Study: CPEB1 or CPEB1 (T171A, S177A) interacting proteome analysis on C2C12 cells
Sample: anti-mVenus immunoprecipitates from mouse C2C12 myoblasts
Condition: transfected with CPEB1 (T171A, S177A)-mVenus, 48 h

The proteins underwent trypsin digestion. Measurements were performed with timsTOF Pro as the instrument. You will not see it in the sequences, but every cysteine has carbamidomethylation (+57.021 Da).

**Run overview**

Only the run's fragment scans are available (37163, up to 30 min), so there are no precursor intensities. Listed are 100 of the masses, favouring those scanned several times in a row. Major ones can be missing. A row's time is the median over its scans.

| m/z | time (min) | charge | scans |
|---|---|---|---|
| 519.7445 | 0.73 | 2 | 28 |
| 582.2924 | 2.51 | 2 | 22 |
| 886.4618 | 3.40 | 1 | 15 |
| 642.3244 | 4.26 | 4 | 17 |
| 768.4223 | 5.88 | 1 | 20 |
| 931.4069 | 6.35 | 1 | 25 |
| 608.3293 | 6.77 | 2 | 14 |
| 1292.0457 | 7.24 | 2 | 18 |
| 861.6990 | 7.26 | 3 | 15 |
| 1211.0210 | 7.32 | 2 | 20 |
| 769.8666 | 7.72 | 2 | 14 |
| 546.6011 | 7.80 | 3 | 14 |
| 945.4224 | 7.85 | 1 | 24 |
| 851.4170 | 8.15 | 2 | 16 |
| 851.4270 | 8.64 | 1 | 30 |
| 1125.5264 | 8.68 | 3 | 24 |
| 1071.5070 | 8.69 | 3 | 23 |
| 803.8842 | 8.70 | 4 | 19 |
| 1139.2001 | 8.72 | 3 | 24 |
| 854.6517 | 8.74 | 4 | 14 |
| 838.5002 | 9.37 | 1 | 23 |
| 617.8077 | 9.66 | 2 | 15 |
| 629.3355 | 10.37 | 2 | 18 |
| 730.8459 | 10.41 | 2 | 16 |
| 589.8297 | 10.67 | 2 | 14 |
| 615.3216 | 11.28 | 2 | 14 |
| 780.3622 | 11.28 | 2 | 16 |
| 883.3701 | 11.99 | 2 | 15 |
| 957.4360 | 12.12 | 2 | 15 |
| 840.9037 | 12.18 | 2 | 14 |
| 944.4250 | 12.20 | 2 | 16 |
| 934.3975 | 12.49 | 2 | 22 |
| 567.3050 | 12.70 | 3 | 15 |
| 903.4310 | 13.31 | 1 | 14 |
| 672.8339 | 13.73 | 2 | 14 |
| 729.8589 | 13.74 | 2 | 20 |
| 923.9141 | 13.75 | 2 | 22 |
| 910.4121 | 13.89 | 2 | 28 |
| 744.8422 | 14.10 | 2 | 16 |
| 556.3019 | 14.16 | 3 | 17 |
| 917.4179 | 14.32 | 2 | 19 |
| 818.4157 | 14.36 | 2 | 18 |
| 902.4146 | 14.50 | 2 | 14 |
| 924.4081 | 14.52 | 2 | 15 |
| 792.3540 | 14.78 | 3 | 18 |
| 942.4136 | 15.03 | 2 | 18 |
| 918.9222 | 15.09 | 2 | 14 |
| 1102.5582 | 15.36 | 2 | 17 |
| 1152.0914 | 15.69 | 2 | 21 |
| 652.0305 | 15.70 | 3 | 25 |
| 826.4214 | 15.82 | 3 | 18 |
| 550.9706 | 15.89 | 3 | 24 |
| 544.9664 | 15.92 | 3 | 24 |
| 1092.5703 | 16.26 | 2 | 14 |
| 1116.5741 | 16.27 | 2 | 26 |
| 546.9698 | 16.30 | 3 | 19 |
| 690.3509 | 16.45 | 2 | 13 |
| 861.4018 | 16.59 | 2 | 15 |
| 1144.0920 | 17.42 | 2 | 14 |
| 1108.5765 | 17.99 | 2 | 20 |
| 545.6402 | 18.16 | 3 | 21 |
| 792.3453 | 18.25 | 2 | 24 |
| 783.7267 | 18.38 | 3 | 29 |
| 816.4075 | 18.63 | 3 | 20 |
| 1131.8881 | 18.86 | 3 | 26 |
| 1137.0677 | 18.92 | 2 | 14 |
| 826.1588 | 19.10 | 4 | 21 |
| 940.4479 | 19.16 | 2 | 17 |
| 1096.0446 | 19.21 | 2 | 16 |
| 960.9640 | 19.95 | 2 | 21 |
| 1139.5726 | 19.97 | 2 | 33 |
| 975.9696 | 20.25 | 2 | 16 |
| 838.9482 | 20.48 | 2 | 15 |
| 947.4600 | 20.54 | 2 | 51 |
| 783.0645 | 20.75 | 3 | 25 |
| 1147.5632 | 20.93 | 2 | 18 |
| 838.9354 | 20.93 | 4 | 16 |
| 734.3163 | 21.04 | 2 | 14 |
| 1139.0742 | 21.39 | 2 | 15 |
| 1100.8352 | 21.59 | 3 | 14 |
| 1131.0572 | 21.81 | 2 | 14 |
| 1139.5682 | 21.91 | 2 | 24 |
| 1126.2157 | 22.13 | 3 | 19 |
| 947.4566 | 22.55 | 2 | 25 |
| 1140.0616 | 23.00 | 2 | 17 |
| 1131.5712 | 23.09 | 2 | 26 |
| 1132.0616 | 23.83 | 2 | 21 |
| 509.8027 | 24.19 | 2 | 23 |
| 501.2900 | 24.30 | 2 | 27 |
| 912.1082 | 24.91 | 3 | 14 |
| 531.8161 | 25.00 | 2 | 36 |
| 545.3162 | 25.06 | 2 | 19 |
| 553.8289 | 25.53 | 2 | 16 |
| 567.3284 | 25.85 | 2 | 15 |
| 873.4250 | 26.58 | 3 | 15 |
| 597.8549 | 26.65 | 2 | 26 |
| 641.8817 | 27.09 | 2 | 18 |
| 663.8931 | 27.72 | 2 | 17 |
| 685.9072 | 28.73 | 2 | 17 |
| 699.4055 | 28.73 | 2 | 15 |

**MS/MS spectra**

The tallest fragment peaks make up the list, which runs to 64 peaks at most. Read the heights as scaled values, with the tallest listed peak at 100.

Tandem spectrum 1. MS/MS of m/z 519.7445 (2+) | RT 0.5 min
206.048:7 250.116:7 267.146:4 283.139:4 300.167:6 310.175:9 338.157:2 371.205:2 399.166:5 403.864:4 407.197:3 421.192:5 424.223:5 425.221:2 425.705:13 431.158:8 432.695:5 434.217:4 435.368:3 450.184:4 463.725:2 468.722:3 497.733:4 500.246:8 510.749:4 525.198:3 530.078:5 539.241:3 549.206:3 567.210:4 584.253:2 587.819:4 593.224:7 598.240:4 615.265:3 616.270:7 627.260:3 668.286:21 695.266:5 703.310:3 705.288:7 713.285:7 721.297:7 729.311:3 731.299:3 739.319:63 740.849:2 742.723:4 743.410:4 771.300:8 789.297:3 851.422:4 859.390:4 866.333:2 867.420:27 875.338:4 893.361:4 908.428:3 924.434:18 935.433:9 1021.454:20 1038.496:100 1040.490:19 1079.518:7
Candidate: NGKAEDNYK, 0.99
Matched peaks: y6 = 739.319, y7 = 867.420, y5 = 668.286, y8 = 924.434, y7-NH3++ = 425.705, y2 = 310.175, b5 = 500.246, b3 = 300.167, y3 = 424.223, b8-NH3 = 875.338, y7++ = 434.217, p-H2O++ = 510.749, b3-NH3 = 283.139, b6-NH3 = 598.240, y3-NH3 = 407.197, y4 = 539.241, b7 = 729.311, b6 = 615.265, b4 = 371.205

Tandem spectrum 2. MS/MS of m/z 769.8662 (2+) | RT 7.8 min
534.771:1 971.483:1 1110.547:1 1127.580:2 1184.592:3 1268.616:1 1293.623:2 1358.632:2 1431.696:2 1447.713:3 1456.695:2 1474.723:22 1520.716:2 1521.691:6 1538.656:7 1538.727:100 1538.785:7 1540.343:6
Candidate: YTM[+15.9949]GPPREELSSR, 0.60
Matched peaks: p = 1538.727, y12-NH3 = 1358.632, y10 = 1127.580, y10-NH3 = 1110.547

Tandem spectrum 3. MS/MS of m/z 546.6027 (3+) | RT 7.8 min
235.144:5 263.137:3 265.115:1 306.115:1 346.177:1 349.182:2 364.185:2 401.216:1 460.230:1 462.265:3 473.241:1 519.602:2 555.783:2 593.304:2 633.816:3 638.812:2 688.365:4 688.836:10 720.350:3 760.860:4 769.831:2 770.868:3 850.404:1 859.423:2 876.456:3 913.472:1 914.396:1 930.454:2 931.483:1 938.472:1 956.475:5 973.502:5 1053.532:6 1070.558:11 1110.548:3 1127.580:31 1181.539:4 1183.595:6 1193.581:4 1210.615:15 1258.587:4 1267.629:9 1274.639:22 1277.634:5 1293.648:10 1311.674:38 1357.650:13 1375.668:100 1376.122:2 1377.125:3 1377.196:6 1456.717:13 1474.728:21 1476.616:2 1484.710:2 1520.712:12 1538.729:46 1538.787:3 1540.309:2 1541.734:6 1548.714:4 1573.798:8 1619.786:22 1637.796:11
Candidate: VYTM[+15.9949]GPPREELSSR, 0.99
Matched peaks: y12 = 1375.668, y13 = 1538.729, y10 = 1127.580, y11 = 1274.639, y13-CH4SO = 1474.728, y11-CH4SO = 1210.615, y12-H2O = 1357.650, y13-H2O = 1520.712, y9 = 1070.558, p = 1637.796, b12++ = 688.836, y9-NH3 = 1053.532, a2 = 235.144, y8-NH3 = 956.475, y8 = 973.502, y13-H2O++ = 760.860, y4 = 462.265, y6 = 720.350, y10-NH3 = 1110.548, b2 = 263.137, y7 = 876.456, y10-NH3++ = 555.783, b3 = 364.185, y7-NH3 = 859.423, y3 = 349.182, b3-H2O = 346.177

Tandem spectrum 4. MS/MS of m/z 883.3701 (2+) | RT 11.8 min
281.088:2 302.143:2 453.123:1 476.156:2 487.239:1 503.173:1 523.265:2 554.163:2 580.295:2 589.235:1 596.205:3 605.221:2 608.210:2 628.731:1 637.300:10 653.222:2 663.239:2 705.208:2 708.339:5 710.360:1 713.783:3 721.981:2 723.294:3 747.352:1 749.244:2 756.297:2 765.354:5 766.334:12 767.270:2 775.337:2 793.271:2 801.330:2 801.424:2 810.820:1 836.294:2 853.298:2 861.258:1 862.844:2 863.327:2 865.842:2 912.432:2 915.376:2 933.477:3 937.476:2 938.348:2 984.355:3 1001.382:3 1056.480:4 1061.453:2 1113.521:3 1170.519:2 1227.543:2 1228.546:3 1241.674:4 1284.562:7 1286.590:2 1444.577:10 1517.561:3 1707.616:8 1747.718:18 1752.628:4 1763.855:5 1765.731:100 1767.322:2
Candidate: FSSCGGGGGSFGAGGGFGSR, 0.99
Protein: Keratin, type II cytoskeletal 1 (KRT1, P04264, Homo sapiens) (or a close relative), a common contaminant
Matched peaks: p = 1765.731, y18++ = 766.334, y17 = 1444.577, y7 = 637.300, y16 = 1284.562, y9 = 765.354, y8 = 708.339, y12 = 1056.480, y17-H2O++ = 713.783, b6 = 596.205, y13 = 1113.521, y15 iso1 = 1228.546, b11 = 1001.382, y15 = 1227.543, b7 = 653.222, y10 = 912.432, y14 = 1170.519, y5 = 523.265, y19-NH3++ = 801.330, y6 = 580.295, b9 = 767.270, b10-H2O = 836.294, y3-NH3 = 302.143, y9-H2O = 747.352

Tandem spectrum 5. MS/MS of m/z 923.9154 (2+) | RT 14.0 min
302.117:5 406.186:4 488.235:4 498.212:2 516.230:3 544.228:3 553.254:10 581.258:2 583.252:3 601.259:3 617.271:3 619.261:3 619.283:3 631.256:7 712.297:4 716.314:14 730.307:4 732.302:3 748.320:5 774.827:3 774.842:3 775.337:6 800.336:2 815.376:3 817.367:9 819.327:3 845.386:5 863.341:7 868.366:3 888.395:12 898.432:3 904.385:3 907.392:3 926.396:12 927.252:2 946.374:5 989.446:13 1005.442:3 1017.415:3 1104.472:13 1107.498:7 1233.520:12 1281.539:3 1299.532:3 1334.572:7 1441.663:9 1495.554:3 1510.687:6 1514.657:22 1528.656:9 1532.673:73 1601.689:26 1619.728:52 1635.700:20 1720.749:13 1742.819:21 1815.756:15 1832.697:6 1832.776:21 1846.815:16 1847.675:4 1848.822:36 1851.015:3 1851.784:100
Candidate: LNSVTPEDTGTYYCAR, 0.80
Protein: IgG1 heavy chain VDJ region (X5J4S0), if the peptide is right
Matched peaks: y13 = 1532.673, y14 = 1619.728, b14 = 1601.689, y13-H2O = 1514.657, b13 = 1441.663, y3 = 406.186, y5 = 732.302

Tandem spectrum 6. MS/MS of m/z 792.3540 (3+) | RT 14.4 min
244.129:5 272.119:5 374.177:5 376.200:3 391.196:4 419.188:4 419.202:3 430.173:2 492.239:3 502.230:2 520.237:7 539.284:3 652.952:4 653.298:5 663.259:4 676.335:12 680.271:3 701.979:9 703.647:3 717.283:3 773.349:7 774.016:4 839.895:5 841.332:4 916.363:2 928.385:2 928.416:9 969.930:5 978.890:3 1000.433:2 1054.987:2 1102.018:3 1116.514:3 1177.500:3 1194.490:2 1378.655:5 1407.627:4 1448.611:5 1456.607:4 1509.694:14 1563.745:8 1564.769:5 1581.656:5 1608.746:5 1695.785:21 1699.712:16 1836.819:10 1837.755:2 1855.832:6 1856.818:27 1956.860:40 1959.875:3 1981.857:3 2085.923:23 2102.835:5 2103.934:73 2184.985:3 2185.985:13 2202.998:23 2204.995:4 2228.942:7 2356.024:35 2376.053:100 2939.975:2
Candidate: GDVFTCSVMHEALHN[+0.9840]HYTQK, 0.65
Matched peaks: y17 = 2103.934, y16 = 1956.860, y18 = 2202.998, y17-H2O = 2085.923, y14 = 1695.785, b15 = 1699.712, y12 = 1509.694, y18-NH3 = 2185.985, y5 = 676.335, y7 = 928.416, y17+++ = 701.979, b5 = 520.237, b19 = 2228.942, y6-H2O = 773.349, y15 = 1855.832, y13 = 1608.746, y11 = 1378.655, a3 = 244.129, y14-NH3++ = 839.895, y16-H2O++ = 969.930, b3 = 272.119, b4 = 419.188, a4 = 391.196, y18++ = 1102.018, b6 = 680.271, y18-H2O = 2184.985, y4 = 539.284, b17-H2O = 1981.857, b5-H2O = 502.230, b17++ = 1000.433

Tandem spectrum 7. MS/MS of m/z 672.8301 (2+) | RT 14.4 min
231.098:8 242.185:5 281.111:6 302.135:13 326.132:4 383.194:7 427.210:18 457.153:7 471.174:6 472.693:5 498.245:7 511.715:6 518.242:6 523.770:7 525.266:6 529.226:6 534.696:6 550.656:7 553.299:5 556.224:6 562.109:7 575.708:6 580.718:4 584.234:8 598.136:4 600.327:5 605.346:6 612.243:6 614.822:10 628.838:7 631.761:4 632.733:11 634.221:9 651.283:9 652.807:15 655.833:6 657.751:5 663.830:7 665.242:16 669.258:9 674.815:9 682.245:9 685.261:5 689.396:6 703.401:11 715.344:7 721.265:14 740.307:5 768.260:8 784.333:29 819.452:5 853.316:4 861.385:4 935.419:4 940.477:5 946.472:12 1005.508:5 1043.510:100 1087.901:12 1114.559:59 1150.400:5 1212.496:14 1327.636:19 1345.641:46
Candidate: TEAPEDVDLDLK, 0.90
Protein: LIM domain and actin-binding protein 1 (Lima1, Q9ERG0)
Matched peaks: y9 = 1043.510, y10 = 1114.559, b3 = 302.135, y8 = 946.472, b2 = 231.098, p-H2O++ = 663.830, PEDVD internal = 556.224, y2-H2O = 242.185

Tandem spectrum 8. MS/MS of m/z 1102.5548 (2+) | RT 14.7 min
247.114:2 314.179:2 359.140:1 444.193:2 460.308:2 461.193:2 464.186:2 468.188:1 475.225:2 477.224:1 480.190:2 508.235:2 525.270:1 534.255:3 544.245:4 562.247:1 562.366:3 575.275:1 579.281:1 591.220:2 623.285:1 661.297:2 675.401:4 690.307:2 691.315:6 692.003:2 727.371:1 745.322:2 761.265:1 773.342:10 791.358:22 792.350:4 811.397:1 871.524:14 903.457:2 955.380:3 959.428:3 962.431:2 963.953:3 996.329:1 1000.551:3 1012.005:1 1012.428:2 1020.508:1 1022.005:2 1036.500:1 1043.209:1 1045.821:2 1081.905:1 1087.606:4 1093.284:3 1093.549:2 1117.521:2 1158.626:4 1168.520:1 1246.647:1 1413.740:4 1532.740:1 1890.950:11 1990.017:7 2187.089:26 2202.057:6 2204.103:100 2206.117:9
Candidate: DVVM[+15.9949]TQTPASASEPVGGTVTIK, 0.75
Matched peaks: p = 2204.103, b7 = 791.358, y9 = 871.524, y19 = 1890.950, b7-H2O = 773.342, y20 = 1990.017, y15 = 1413.740, y11 = 1087.606, b5-H2O = 544.245, y7 = 675.401, y12 = 1158.626, y10 = 1000.551, a5 = 534.255, p-H2O++ = 1093.549, b6 = 690.307, y4 = 460.308, b11 = 1117.521, b5 = 562.247

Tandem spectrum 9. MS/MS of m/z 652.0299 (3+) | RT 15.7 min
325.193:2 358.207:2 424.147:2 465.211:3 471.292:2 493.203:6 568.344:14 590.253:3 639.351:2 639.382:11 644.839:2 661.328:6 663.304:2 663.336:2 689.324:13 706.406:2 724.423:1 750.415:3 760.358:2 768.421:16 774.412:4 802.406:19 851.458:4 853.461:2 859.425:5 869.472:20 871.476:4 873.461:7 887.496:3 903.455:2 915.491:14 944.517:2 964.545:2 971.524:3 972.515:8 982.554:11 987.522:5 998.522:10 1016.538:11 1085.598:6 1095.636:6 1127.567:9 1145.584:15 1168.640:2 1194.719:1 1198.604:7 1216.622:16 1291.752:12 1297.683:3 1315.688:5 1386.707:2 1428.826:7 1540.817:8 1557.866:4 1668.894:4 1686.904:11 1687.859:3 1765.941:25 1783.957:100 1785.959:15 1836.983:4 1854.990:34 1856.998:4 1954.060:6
Candidate: VAPEEHPVLLTEAPLNPK, 0.99
Protein: Actin, cytoplasmic 2 (Actg1, P63260) (or a close relative)
Matched peaks: y16 = 1783.957, y17 = 1854.990, y16-H2O = 1765.941, y8 = 869.472, y7 = 768.421, y5 = 568.344, PEEHPV internal = 689.324, y12 = 1291.752, y9 = 982.554, y15 = 1686.904, y6 = 639.382, b9 = 972.515, y14-NH3 = 1540.817, y13 = 1428.826, y10 = 1095.636, b10 = 1085.598, PEEH internal = 493.203, p = 1954.060, b12 = 1315.688, b8 = 859.425, y15-H2O = 1668.894, y14 = 1557.866, y8-H2O = 851.458, y17-H2O = 1836.983, b12-H2O = 1297.683, y7-H2O = 750.415, PEEHP internal = 590.253, y3 = 358.207, b6 = 663.304, b7 = 760.358, b13 = 1386.707, y13-NH3++ = 706.406, y4 = 471.292, y9-H2O = 964.545, b11-H2O = 1168.640, a9 = 944.517, y11 = 1194.719

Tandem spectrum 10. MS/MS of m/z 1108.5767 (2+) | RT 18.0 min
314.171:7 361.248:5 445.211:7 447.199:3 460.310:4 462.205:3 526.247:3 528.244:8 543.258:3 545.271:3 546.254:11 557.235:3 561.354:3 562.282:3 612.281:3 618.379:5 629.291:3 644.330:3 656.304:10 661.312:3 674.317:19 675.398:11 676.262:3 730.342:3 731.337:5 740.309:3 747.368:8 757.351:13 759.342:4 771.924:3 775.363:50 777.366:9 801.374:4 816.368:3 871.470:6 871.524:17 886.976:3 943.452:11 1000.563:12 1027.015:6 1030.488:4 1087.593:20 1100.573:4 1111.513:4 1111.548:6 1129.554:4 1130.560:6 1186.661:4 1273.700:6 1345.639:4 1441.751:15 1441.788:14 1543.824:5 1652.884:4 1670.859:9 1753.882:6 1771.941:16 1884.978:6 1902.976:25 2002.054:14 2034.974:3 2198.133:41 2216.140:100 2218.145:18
Candidate: DVVMTQTPASVSEPVGGTVTIK, 0.99
Matched peaks: p = 2216.140, b7 = 775.363, y19 = 1902.976, y11 = 1087.593, b6 = 674.317, y9 = 871.524, y18 = 1771.941, y20 = 2002.054, y15 = 1441.788, b7-H2O = 757.351, y10 = 1000.563, b9 = 943.452, b5 = 546.254, y7 = 675.398, b6-H2O = 656.304, b5-H2O = 528.244, a7 = 747.368, b4 = 445.211, b3 = 314.171, b11-H2O = 1111.548, y19-H2O = 1884.978, y13 = 1273.700, y3 = 361.248, y6 = 618.379, y17-H2O = 1652.884, b10 = 1030.488, y4 = 460.310, b13 = 1345.639, y12 = 1186.661, b11 = 1129.554, y5 = 561.354, y16++ = 771.924

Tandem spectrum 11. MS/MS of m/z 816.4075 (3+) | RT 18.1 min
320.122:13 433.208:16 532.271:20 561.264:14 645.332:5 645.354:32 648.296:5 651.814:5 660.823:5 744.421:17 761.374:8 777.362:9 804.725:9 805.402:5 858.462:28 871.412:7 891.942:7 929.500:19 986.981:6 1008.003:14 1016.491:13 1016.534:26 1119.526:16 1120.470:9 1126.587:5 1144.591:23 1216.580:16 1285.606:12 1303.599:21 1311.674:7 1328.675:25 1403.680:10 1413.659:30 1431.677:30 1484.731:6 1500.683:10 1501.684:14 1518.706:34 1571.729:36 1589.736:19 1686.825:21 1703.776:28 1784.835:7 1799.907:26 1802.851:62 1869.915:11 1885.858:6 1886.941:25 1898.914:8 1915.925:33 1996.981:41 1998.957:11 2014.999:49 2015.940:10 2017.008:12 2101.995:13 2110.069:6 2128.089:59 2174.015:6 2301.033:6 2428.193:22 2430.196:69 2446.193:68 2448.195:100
Candidate: N[+0.9840]GFIQSLKDDPSQSANVLGEAQK, 0.98
Protein: Immunoglobulin G-binding protein A (spa, P38507, Staphylococcus aureus), a common contaminant
Matched peaks: b17 = 1802.851, y20 = 2128.089, y19 = 2014.999, y19-H2O = 1996.981, b15-H2O = 1571.729, b14 = 1518.706, b18 = 1915.925, y6 = 645.354, b13 = 1431.677, b13-H2O = 1413.659, b16 = 1703.776, y8 = 858.462, y10 = 1016.534, y17 = 1799.907, y18 = 1886.941, y13 = 1328.675, y11 = 1144.591, y16 = 1686.825, b12 = 1303.599, y5 = 532.271, b15 = 1589.736, y9 = 929.500, y7 = 744.421, b11 = 1216.580, b10 = 1119.526, b4 = 433.208, y19++ = 1008.003, b5 = 561.264, b14-NH3 = 1501.684, b3 = 320.122, b20 = 2101.995, b12-H2O = 1285.606, y18-NH3 = 1869.915, b14-H2O = 1500.683, a13 = 1403.680, b7 = 761.374, b18-NH3 = 1898.914, y17-NH3++ = 891.942, b17-H2O = 1784.835, y20-H2O = 2110.069, b19++ = 986.981, y11-H2O = 1126.587, b6 = 648.296

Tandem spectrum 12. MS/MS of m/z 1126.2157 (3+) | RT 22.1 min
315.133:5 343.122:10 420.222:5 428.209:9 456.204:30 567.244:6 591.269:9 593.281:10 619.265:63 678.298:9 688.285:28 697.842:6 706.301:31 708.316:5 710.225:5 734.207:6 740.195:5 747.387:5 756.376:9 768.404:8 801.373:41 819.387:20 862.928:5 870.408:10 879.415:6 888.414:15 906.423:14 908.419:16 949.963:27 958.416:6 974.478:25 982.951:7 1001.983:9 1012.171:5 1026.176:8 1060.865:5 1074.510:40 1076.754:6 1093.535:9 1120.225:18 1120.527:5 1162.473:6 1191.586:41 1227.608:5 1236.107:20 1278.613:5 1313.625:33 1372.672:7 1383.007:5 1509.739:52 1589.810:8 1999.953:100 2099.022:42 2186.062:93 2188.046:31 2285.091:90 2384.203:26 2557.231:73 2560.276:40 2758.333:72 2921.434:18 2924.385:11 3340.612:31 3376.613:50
Candidate: [-17.0265]-QSSGLYSLSSVVSVTSSSQPVTCNVAHPATNTK, 0.99
Matched peaks: y19 = 1999.953, y21 = 2186.062, y22 = 2285.091, y27 = 2758.333, b6 = 619.265, y14 = 1509.739, p = 3376.613, y20 = 2099.022, b12 = 1191.586, b8-H2O = 801.373, b11-H2O = 1074.510, y12 = 1313.625, b7 = 706.301, b5 = 456.204, b7-H2O = 688.285, y18++ = 949.963, y23 = 2384.203, b8 = 819.387, y24++ = 1236.107, y28 = 2921.434, p-H2O+++ = 1120.225, b9-H2O = 888.414, b9 = 906.423, b4 = 343.122, y21++ = 1093.535, y31++ = 1589.810, y7 = 768.404, y13-H2O++ = 697.842, y8++ = 420.222, y24-NH3++ = 1227.608, b13 = 1278.613, p-NH3+++ = 1120.527, y16++ = 862.928

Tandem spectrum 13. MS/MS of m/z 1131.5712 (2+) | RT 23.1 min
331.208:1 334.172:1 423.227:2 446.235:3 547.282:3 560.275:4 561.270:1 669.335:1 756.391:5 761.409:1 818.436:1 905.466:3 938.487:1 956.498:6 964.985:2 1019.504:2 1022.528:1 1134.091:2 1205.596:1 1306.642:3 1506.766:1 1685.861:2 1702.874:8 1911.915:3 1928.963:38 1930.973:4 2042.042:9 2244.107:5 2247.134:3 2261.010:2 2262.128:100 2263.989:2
Candidate: GYLPEPVTVTWNSGTLTN[+0.9840]GVR, 0.98
Matched peaks: p = 2262.128, y18 = 1928.963, y19 = 2042.042, y16 = 1702.874, b9 = 956.498, b7 = 756.391, b5 = 560.275, y9 = 905.466, y5 = 547.282, y12 = 1306.642, y4 = 446.235, y18-NH3 = 1911.915, y10 = 1019.504, y18++ = 964.985, y16-NH3 = 1685.861, y8 = 818.436, y3 = 331.208, y14 = 1506.766, y7 = 761.409, b9-H2O = 938.487, y11 = 1205.596, b3 = 334.172

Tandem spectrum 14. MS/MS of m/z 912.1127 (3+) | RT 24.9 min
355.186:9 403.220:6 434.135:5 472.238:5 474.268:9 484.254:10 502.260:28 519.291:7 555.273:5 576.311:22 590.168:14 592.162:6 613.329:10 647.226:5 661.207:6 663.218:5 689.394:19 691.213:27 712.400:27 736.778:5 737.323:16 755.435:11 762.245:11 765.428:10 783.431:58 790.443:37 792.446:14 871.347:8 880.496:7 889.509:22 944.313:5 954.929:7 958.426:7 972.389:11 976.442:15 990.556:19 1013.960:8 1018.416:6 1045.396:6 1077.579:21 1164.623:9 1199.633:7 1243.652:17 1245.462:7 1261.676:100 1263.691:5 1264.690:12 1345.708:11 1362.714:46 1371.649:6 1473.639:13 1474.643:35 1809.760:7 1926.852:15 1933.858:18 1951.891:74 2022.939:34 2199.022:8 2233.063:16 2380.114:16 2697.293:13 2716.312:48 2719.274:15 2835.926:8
Candidate: APSVFPLAPCCGDTPSSTVTLGCLVK, 0.99
Matched peaks: y12 = 1261.676, y18 = 1951.891, b8 = 783.431, y13 = 1362.714, y7 = 790.443, y19 = 2022.939, b5 = 502.260, PCCGDT internal = 691.213, b7 = 712.400, y5 = 576.311, y8 = 889.509, y10 = 1077.579, y9 = 990.556, y6 = 689.394, y18-H2O = 1933.858, y12-H2O = 1243.652, y22 = 2380.114, y21 = 2233.063, y18++ = 976.442, b19-H2O = 1926.852, PCCGD internal = 590.168, b14 = 1473.639, y13-NH3 = 1345.708, a8 = 755.435, b8-H2O = 765.428, b5-H2O = 484.254, a5 = 474.268, y11 = 1164.623, y4 = 519.291, b9 = 880.496, PSSTV internal = 472.238

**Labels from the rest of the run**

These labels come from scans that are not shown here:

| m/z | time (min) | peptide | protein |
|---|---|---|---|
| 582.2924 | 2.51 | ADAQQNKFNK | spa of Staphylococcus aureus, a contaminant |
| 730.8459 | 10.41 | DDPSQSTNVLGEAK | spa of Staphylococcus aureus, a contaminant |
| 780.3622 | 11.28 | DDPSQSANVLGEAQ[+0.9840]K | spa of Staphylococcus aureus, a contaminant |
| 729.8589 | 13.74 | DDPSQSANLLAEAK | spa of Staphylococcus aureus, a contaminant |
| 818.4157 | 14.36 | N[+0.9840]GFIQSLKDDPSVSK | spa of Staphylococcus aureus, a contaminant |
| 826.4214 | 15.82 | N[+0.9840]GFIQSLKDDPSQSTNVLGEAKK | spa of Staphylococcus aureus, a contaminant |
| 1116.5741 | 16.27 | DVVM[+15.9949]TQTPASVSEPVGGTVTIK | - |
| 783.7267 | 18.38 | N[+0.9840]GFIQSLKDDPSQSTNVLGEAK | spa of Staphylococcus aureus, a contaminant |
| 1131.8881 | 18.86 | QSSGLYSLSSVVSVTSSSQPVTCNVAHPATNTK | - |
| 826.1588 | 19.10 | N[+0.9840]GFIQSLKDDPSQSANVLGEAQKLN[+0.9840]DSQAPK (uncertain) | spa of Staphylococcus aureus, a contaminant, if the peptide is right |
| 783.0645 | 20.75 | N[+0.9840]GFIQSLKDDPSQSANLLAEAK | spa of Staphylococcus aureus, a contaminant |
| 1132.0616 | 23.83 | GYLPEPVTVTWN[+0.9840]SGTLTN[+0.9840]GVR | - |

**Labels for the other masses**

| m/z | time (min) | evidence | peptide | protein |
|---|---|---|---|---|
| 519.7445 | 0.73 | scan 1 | NGKAEDNYK | - |
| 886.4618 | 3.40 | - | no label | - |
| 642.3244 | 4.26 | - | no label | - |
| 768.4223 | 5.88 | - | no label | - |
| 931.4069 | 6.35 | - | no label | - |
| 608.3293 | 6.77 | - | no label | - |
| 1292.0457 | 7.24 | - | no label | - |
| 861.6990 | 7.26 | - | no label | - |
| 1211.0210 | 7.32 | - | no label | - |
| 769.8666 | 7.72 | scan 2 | YTM[+15.9949]GPPREELSSR (uncertain) | - |
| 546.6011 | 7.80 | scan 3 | VYTM[+15.9949]GPPREELSSR | - |
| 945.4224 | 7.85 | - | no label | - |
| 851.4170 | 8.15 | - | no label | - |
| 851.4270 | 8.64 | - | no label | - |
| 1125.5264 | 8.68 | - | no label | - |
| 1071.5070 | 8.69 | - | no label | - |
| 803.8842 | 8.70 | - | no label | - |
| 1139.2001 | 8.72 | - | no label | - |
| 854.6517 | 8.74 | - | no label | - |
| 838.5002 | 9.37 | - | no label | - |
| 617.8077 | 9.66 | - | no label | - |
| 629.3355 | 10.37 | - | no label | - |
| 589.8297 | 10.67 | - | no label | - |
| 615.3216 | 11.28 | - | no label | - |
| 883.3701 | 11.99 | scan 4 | FSSCGGGGGSFGAGGGFGSR | KRT1 of Homo sapiens (or a close relative), a contaminant |
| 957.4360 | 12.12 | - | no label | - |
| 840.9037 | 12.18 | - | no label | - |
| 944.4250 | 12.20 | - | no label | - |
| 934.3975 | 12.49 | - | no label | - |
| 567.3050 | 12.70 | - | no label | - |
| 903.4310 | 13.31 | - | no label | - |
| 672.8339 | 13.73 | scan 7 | TEAPEDVDLDLK | Lima1 |
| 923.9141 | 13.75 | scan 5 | LNSVTPEDTGTYYCAR (uncertain) | IgG1 heavy chain VDJ region (X5J4S0), if the peptide is right |
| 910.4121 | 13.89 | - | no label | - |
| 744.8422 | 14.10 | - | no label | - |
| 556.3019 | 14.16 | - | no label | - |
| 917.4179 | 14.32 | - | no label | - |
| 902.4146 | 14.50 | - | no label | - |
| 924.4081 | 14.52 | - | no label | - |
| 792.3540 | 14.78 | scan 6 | GDVFTCSVMHEALHN[+0.9840]HYTQK (uncertain) | - |
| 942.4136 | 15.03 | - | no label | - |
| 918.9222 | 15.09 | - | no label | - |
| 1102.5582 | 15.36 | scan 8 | DVVM[+15.9949]TQTPASASEPVGGTVTIK (uncertain) | - |
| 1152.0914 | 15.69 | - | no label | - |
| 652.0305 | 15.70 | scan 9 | VAPEEHPVLLTEAPLNPK | Actg1 (or a close relative) |
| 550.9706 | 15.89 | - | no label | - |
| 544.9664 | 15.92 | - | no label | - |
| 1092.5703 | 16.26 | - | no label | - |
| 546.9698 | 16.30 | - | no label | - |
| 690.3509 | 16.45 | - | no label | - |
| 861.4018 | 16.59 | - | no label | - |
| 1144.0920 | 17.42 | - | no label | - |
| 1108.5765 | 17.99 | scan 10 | DVVMTQTPASVSEPVGGTVTIK | - |
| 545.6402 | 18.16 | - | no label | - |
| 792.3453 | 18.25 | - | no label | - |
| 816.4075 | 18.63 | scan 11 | N[+0.9840]GFIQSLKDDPSQSANVLGEAQK | spa of Staphylococcus aureus, a contaminant |
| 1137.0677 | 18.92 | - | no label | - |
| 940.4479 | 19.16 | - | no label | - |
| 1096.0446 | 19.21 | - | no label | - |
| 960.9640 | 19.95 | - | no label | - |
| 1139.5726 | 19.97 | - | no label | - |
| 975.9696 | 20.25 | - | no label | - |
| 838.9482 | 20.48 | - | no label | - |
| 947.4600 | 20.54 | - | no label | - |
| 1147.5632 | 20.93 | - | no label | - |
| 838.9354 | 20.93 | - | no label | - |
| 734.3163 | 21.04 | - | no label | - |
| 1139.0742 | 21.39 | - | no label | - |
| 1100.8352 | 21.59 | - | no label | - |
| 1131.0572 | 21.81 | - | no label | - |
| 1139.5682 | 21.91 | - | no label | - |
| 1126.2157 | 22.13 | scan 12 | [-17.0265]-QSSGLYSLSSVVSVTSSSQPVTCNVAHPATNTK | - |
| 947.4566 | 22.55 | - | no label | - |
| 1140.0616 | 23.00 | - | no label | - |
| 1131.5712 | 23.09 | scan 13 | GYLPEPVTVTWNSGTLTN[+0.9840]GVR | - |
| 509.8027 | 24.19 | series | likely a PEG-type polymer or detergent, in a series with steps of C2H4O | - |
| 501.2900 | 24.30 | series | likely a PEG-type polymer or detergent, in a series with steps of C2H4O | - |
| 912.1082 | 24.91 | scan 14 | APSVFPLAPCCGDTPSSTVTLGCLVK | - |
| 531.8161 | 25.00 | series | likely a PEG-type polymer or detergent, in a series with steps of C2H4O | - |
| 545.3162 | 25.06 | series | likely a PEG-type polymer or detergent, in a series with steps of C2H4O | - |
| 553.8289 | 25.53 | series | likely a PEG-type polymer or detergent, in a series with steps of C2H4O | - |
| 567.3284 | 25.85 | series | likely a PEG-type polymer or detergent, in a series with steps of C2H4O | - |
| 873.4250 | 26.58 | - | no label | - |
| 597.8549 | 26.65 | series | likely a PEG-type polymer or detergent, in a series with steps of C2H4O | - |
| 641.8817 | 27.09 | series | likely a PEG-type polymer or detergent, in a series with steps of C2H4O | - |
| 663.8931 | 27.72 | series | likely a PEG-type polymer or detergent, in a series with steps of C2H4O | - |
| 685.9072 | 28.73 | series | likely a PEG-type polymer or detergent, in a series with steps of C2H4O | - |
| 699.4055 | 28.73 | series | likely a PEG-type polymer or detergent, in a series with steps of C2H4O | - |

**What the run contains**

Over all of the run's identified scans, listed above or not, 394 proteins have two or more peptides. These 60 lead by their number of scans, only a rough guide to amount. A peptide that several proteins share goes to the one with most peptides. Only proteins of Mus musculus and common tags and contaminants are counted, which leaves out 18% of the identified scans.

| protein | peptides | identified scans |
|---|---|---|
| Immunoglobulin G-binding protein A (spa, P38507, Staphylococcus aureus), a common contaminant | 149 | 811 |
| Actin, cytoplasmic 2 (Actg1, P63260) | 37 | 243 |
| Spectrin alpha chain, non-erythrocytic 1 (Sptan1, P16546) | 68 | 119 |
| Keratin, type II cytoskeletal 1 (KRT1, P04264, Homo sapiens), a common contaminant | 36 | 118 |
| Keratin, type I cytoskeletal 10 (KRT10, P13645, Homo sapiens), a common contaminant | 30 | 103 |
| Plectin (Plec, Q9QXS1) | 52 | 90 |
| Vimentin (Vim, P20152) | 37 | 89 |
| LIM domain only 7 (Lmo7, A0AAQ4VMV9) | 28 | 69 |
| Alpha-actinin-4 (Actn4, P57780) | 22 | 66 |
| Keratin, type II cytoskeletal 2 epidermal (KRT2, P35908, Homo sapiens), a common contaminant | 27 | 63 |
| Heat shock cognate 71 kDa protein (Hspa8, P63017) | 19 | 59 |
| Myosin-9 (Myh9, Q8VDD5) | 29 | 49 |
| Albumin (ALB, P02769, Bos taurus), a common contaminant | 27 | 48 |
| Trypsin (P00761, Sus scrofa), a common contaminant | 11 | 45 |
| Keratin, type I cytoskeletal 9 (KRT9, P35527, Homo sapiens), a common contaminant | 14 | 42 |
| Spectrin beta chain, non-erythrocytic 1 (Sptbn1, Q62261) | 24 | 41 |
| Myosin-10 (Myh10, Q61879) | 20 | 41 |
| LIM domain and actin-binding protein 1 (Lima1, Q9ERG0) | 21 | 40 |
| Y-box-binding protein 1 (Ybx1, P62960) | 12 | 40 |
| Green fluorescent protein (GFP, P42212, Aequorea victoria) | 8 | 39 |
| Nestin (Nes, Q6P5H2) | 16 | 38 |
| Tubulin beta-2A chain (Tubb2a, Q7TMM9) | 12 | 35 |
| Alpha-2-HS-glycoprotein (AHSG, P12763, Bos taurus), a common contaminant | 9 | 35 |
| Endoplasmic reticulum chaperone BiP (Hspa5, P20029) | 16 | 34 |
| Polyadenylate-binding protein 1 (Pabpc1, P29341) | 17 | 33 |
| SERPINE1 mRNA-binding protein 1 (Serbp1, Q9CY58) | 11 | 32 |
| E3 ubiquitin-protein ligase TRIM21 (Trim21, Q62191) | 11 | 32 |
| Brain acid soluble protein 1 (Basp1, Q91XV3) | 10 | 30 |
| Stress-70 protein, mitochondrial (Hspa9, P38647) | 15 | 29 |
| Alpha-actinin-1 (Actn1, Q7TPR4) | 10 | 29 |
| Delta-1-pyrroline-5-carboxylate synthase (Aldh18a1, Q9Z110) | 13 | 28 |
| Tropomyosin beta chain (Tpm2, P58774) | 18 | 26 |
| Cytoskeleton-associated protein 4 (Ckap4, Q8BMK4) | 15 | 26 |
| Src substrate cortactin (Cttn, Q60598) | 15 | 25 |
| Nexilin (Nexn, Q7TPW1) | 15 | 25 |
| Keratin, type I cytoskeletal 16 (KRT16, P08779, Homo sapiens), a common contaminant | 13 | 25 |
| Protein phosphatase 1 regulatory subunit 12A (Ppp1r12a, Q9DBR7) | 15 | 24 |
| Serotransferrin (TF, Q29443, Bos taurus), a common contaminant | 13 | 23 |
| ATP synthase F(1) complex catalytic subunit beta, mitochondrial (Atp5f1b, P56480) | 11 | 23 |
| Actin, aortic smooth muscle (Acta2, P62737) (or a close relative) | 6 | 23 |
| Ribosome-binding protein 1 (Rrbp1, Q99PL5) | 12 | 22 |
| Desmin (Des, P31001) | 11 | 22 |
| Glyceraldehyde-3-phosphate dehydrogenase (Gapdh, P16858) | 8 | 22 |
| Galectin-1 (Lgals1, P16045) | 5 | 21 |
| Histone H1.4 (H1-4, P43274) | 4 | 21 |
| Caldesmon 1 (Cald1, E9QA16) | 12 | 20 |
| Small ribosomal subunit protein uS2 (Rpsa, P14206) | 7 | 20 |
| Rho guanine nucleotide exchange factor 12 (Arhgef12, Q8R4H2) | 13 | 19 |
| Gelsolin (Gsn, P13020) | 10 | 19 |
| Heat shock protein beta-1 (Hspb1, P14602) | 10 | 19 |
| Proliferation-associated protein 2G4 (Pa2g4, P50580) | 7 | 19 |
| Myosin regulatory light chain 12B (Myl12b, Q3THE2) | 5 | 19 |
| Prelamin-A/C (Lmna, P48678) | 12 | 18 |
| Pyrroline-5-carboxylate reductase 2 (Pycr2, Q922Q4) | 9 | 18 |
| Isoform 2 of Tropomyosin alpha-3 chain (Tpm3, P21107-2) (or a close relative) | 9 | 18 |
| Myosin light polypeptide 6 (Myl6, Q60605) | 7 | 18 |
| Small ribosomal subunit protein eS21 (Rps21, Q9CQR2) | 7 | 18 |
| Ras GTPase-activating protein-binding protein 1 (G3bp1, P97855) | 6 | 18 |
| Y-box-binding protein 3 (Ybx3, Q9JKB3) | 6 | 18 |
| Interferon-induced transmembrane protein 3 (Ifitm3, Q9CQW9) | 3 | 18 |

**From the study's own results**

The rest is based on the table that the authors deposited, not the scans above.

Title: Proteins co-immunoprecipitating with mVenus-tagged phospho-site mutant CPEB1 (T171A, S177A) in mouse C2C12 myoblasts

CPEB1 binds cytoplasmic polyadenylation elements in mRNA 3′ UTRs and promotes translation of its targets by recruiting a cytoplasmic poly(A) polymerase. Its activity depends on phosphorylation. This version of CPEB1 carries alanine substitutions at threonine 171 and serine 177, so those two residues cannot be phosphorylated. Mouse C2C12 myoblasts were transiently transfected with the mutant fused to mVenus, and proteins pulled down with an anti-GFP antibody were compared with a control IgG pull-down.

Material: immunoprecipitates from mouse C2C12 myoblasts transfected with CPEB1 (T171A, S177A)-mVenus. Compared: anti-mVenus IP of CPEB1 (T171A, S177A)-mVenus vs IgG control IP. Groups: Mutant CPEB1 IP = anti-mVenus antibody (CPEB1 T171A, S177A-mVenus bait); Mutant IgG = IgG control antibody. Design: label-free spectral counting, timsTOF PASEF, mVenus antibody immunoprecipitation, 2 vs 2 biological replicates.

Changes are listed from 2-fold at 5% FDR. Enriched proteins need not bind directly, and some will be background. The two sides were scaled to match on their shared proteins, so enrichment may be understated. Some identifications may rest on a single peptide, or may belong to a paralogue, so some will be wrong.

Of 817 proteins tested, 12 were enriched.

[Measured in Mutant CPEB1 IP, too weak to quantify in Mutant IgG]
  Arhgef12, Rho guanine nucleotide exchange factor 12 [Q8R4H2] [2/2 replicates]
  Mtss1, Protein MTSS 1 [Q8R1S4] [2/2 replicates]
  Eif4a1, Eukaryotic initiation factor 4A-I [P60843] [2/2 replicates]
  Cpeb1, Cytoplasmic polyadenylation element-binding protein 1 [P70166] [2/2 replicates]
  Ahcy, Adenosylhomocysteinase [P50247] [2/2 replicates]
  Cstf2, Cleavage stimulation factor subunit 2 [Q8BIQ5] [2/2 replicates]
  Racgap1, Rac GTPase-activating protein 1 [Q9WVM1] [2/2 replicates]
  Capzb, F-actin-capping protein subunit beta [P47757] [2/2 replicates]
  Atg5, Autophagy protein 5 [Q99J83] [2/2 replicates]
  Cstf1, Cleavage stimulation factor subunit 1 [Q99LC2] [2/2 replicates]
  Strap, Serine-threonine kinase receptor-associated protein [Q9Z1Z2] [2/2 replicates]
  Psmd4, 26S proteasome non-ATPase regulatory subunit 4 [O35226] [2/2 replicates]

The mutant bait is recovered along with both cleavage stimulation factor subunits, CSTF1 and CSTF2, which act in mRNA 3′-end processing. Translation initiation factor EIF4A1, STRAP, CAPZB and the autophagy protein ATG5 are also captured. The bait was overexpressed and spectral counts are low, so single-detection hits should be read cautiously.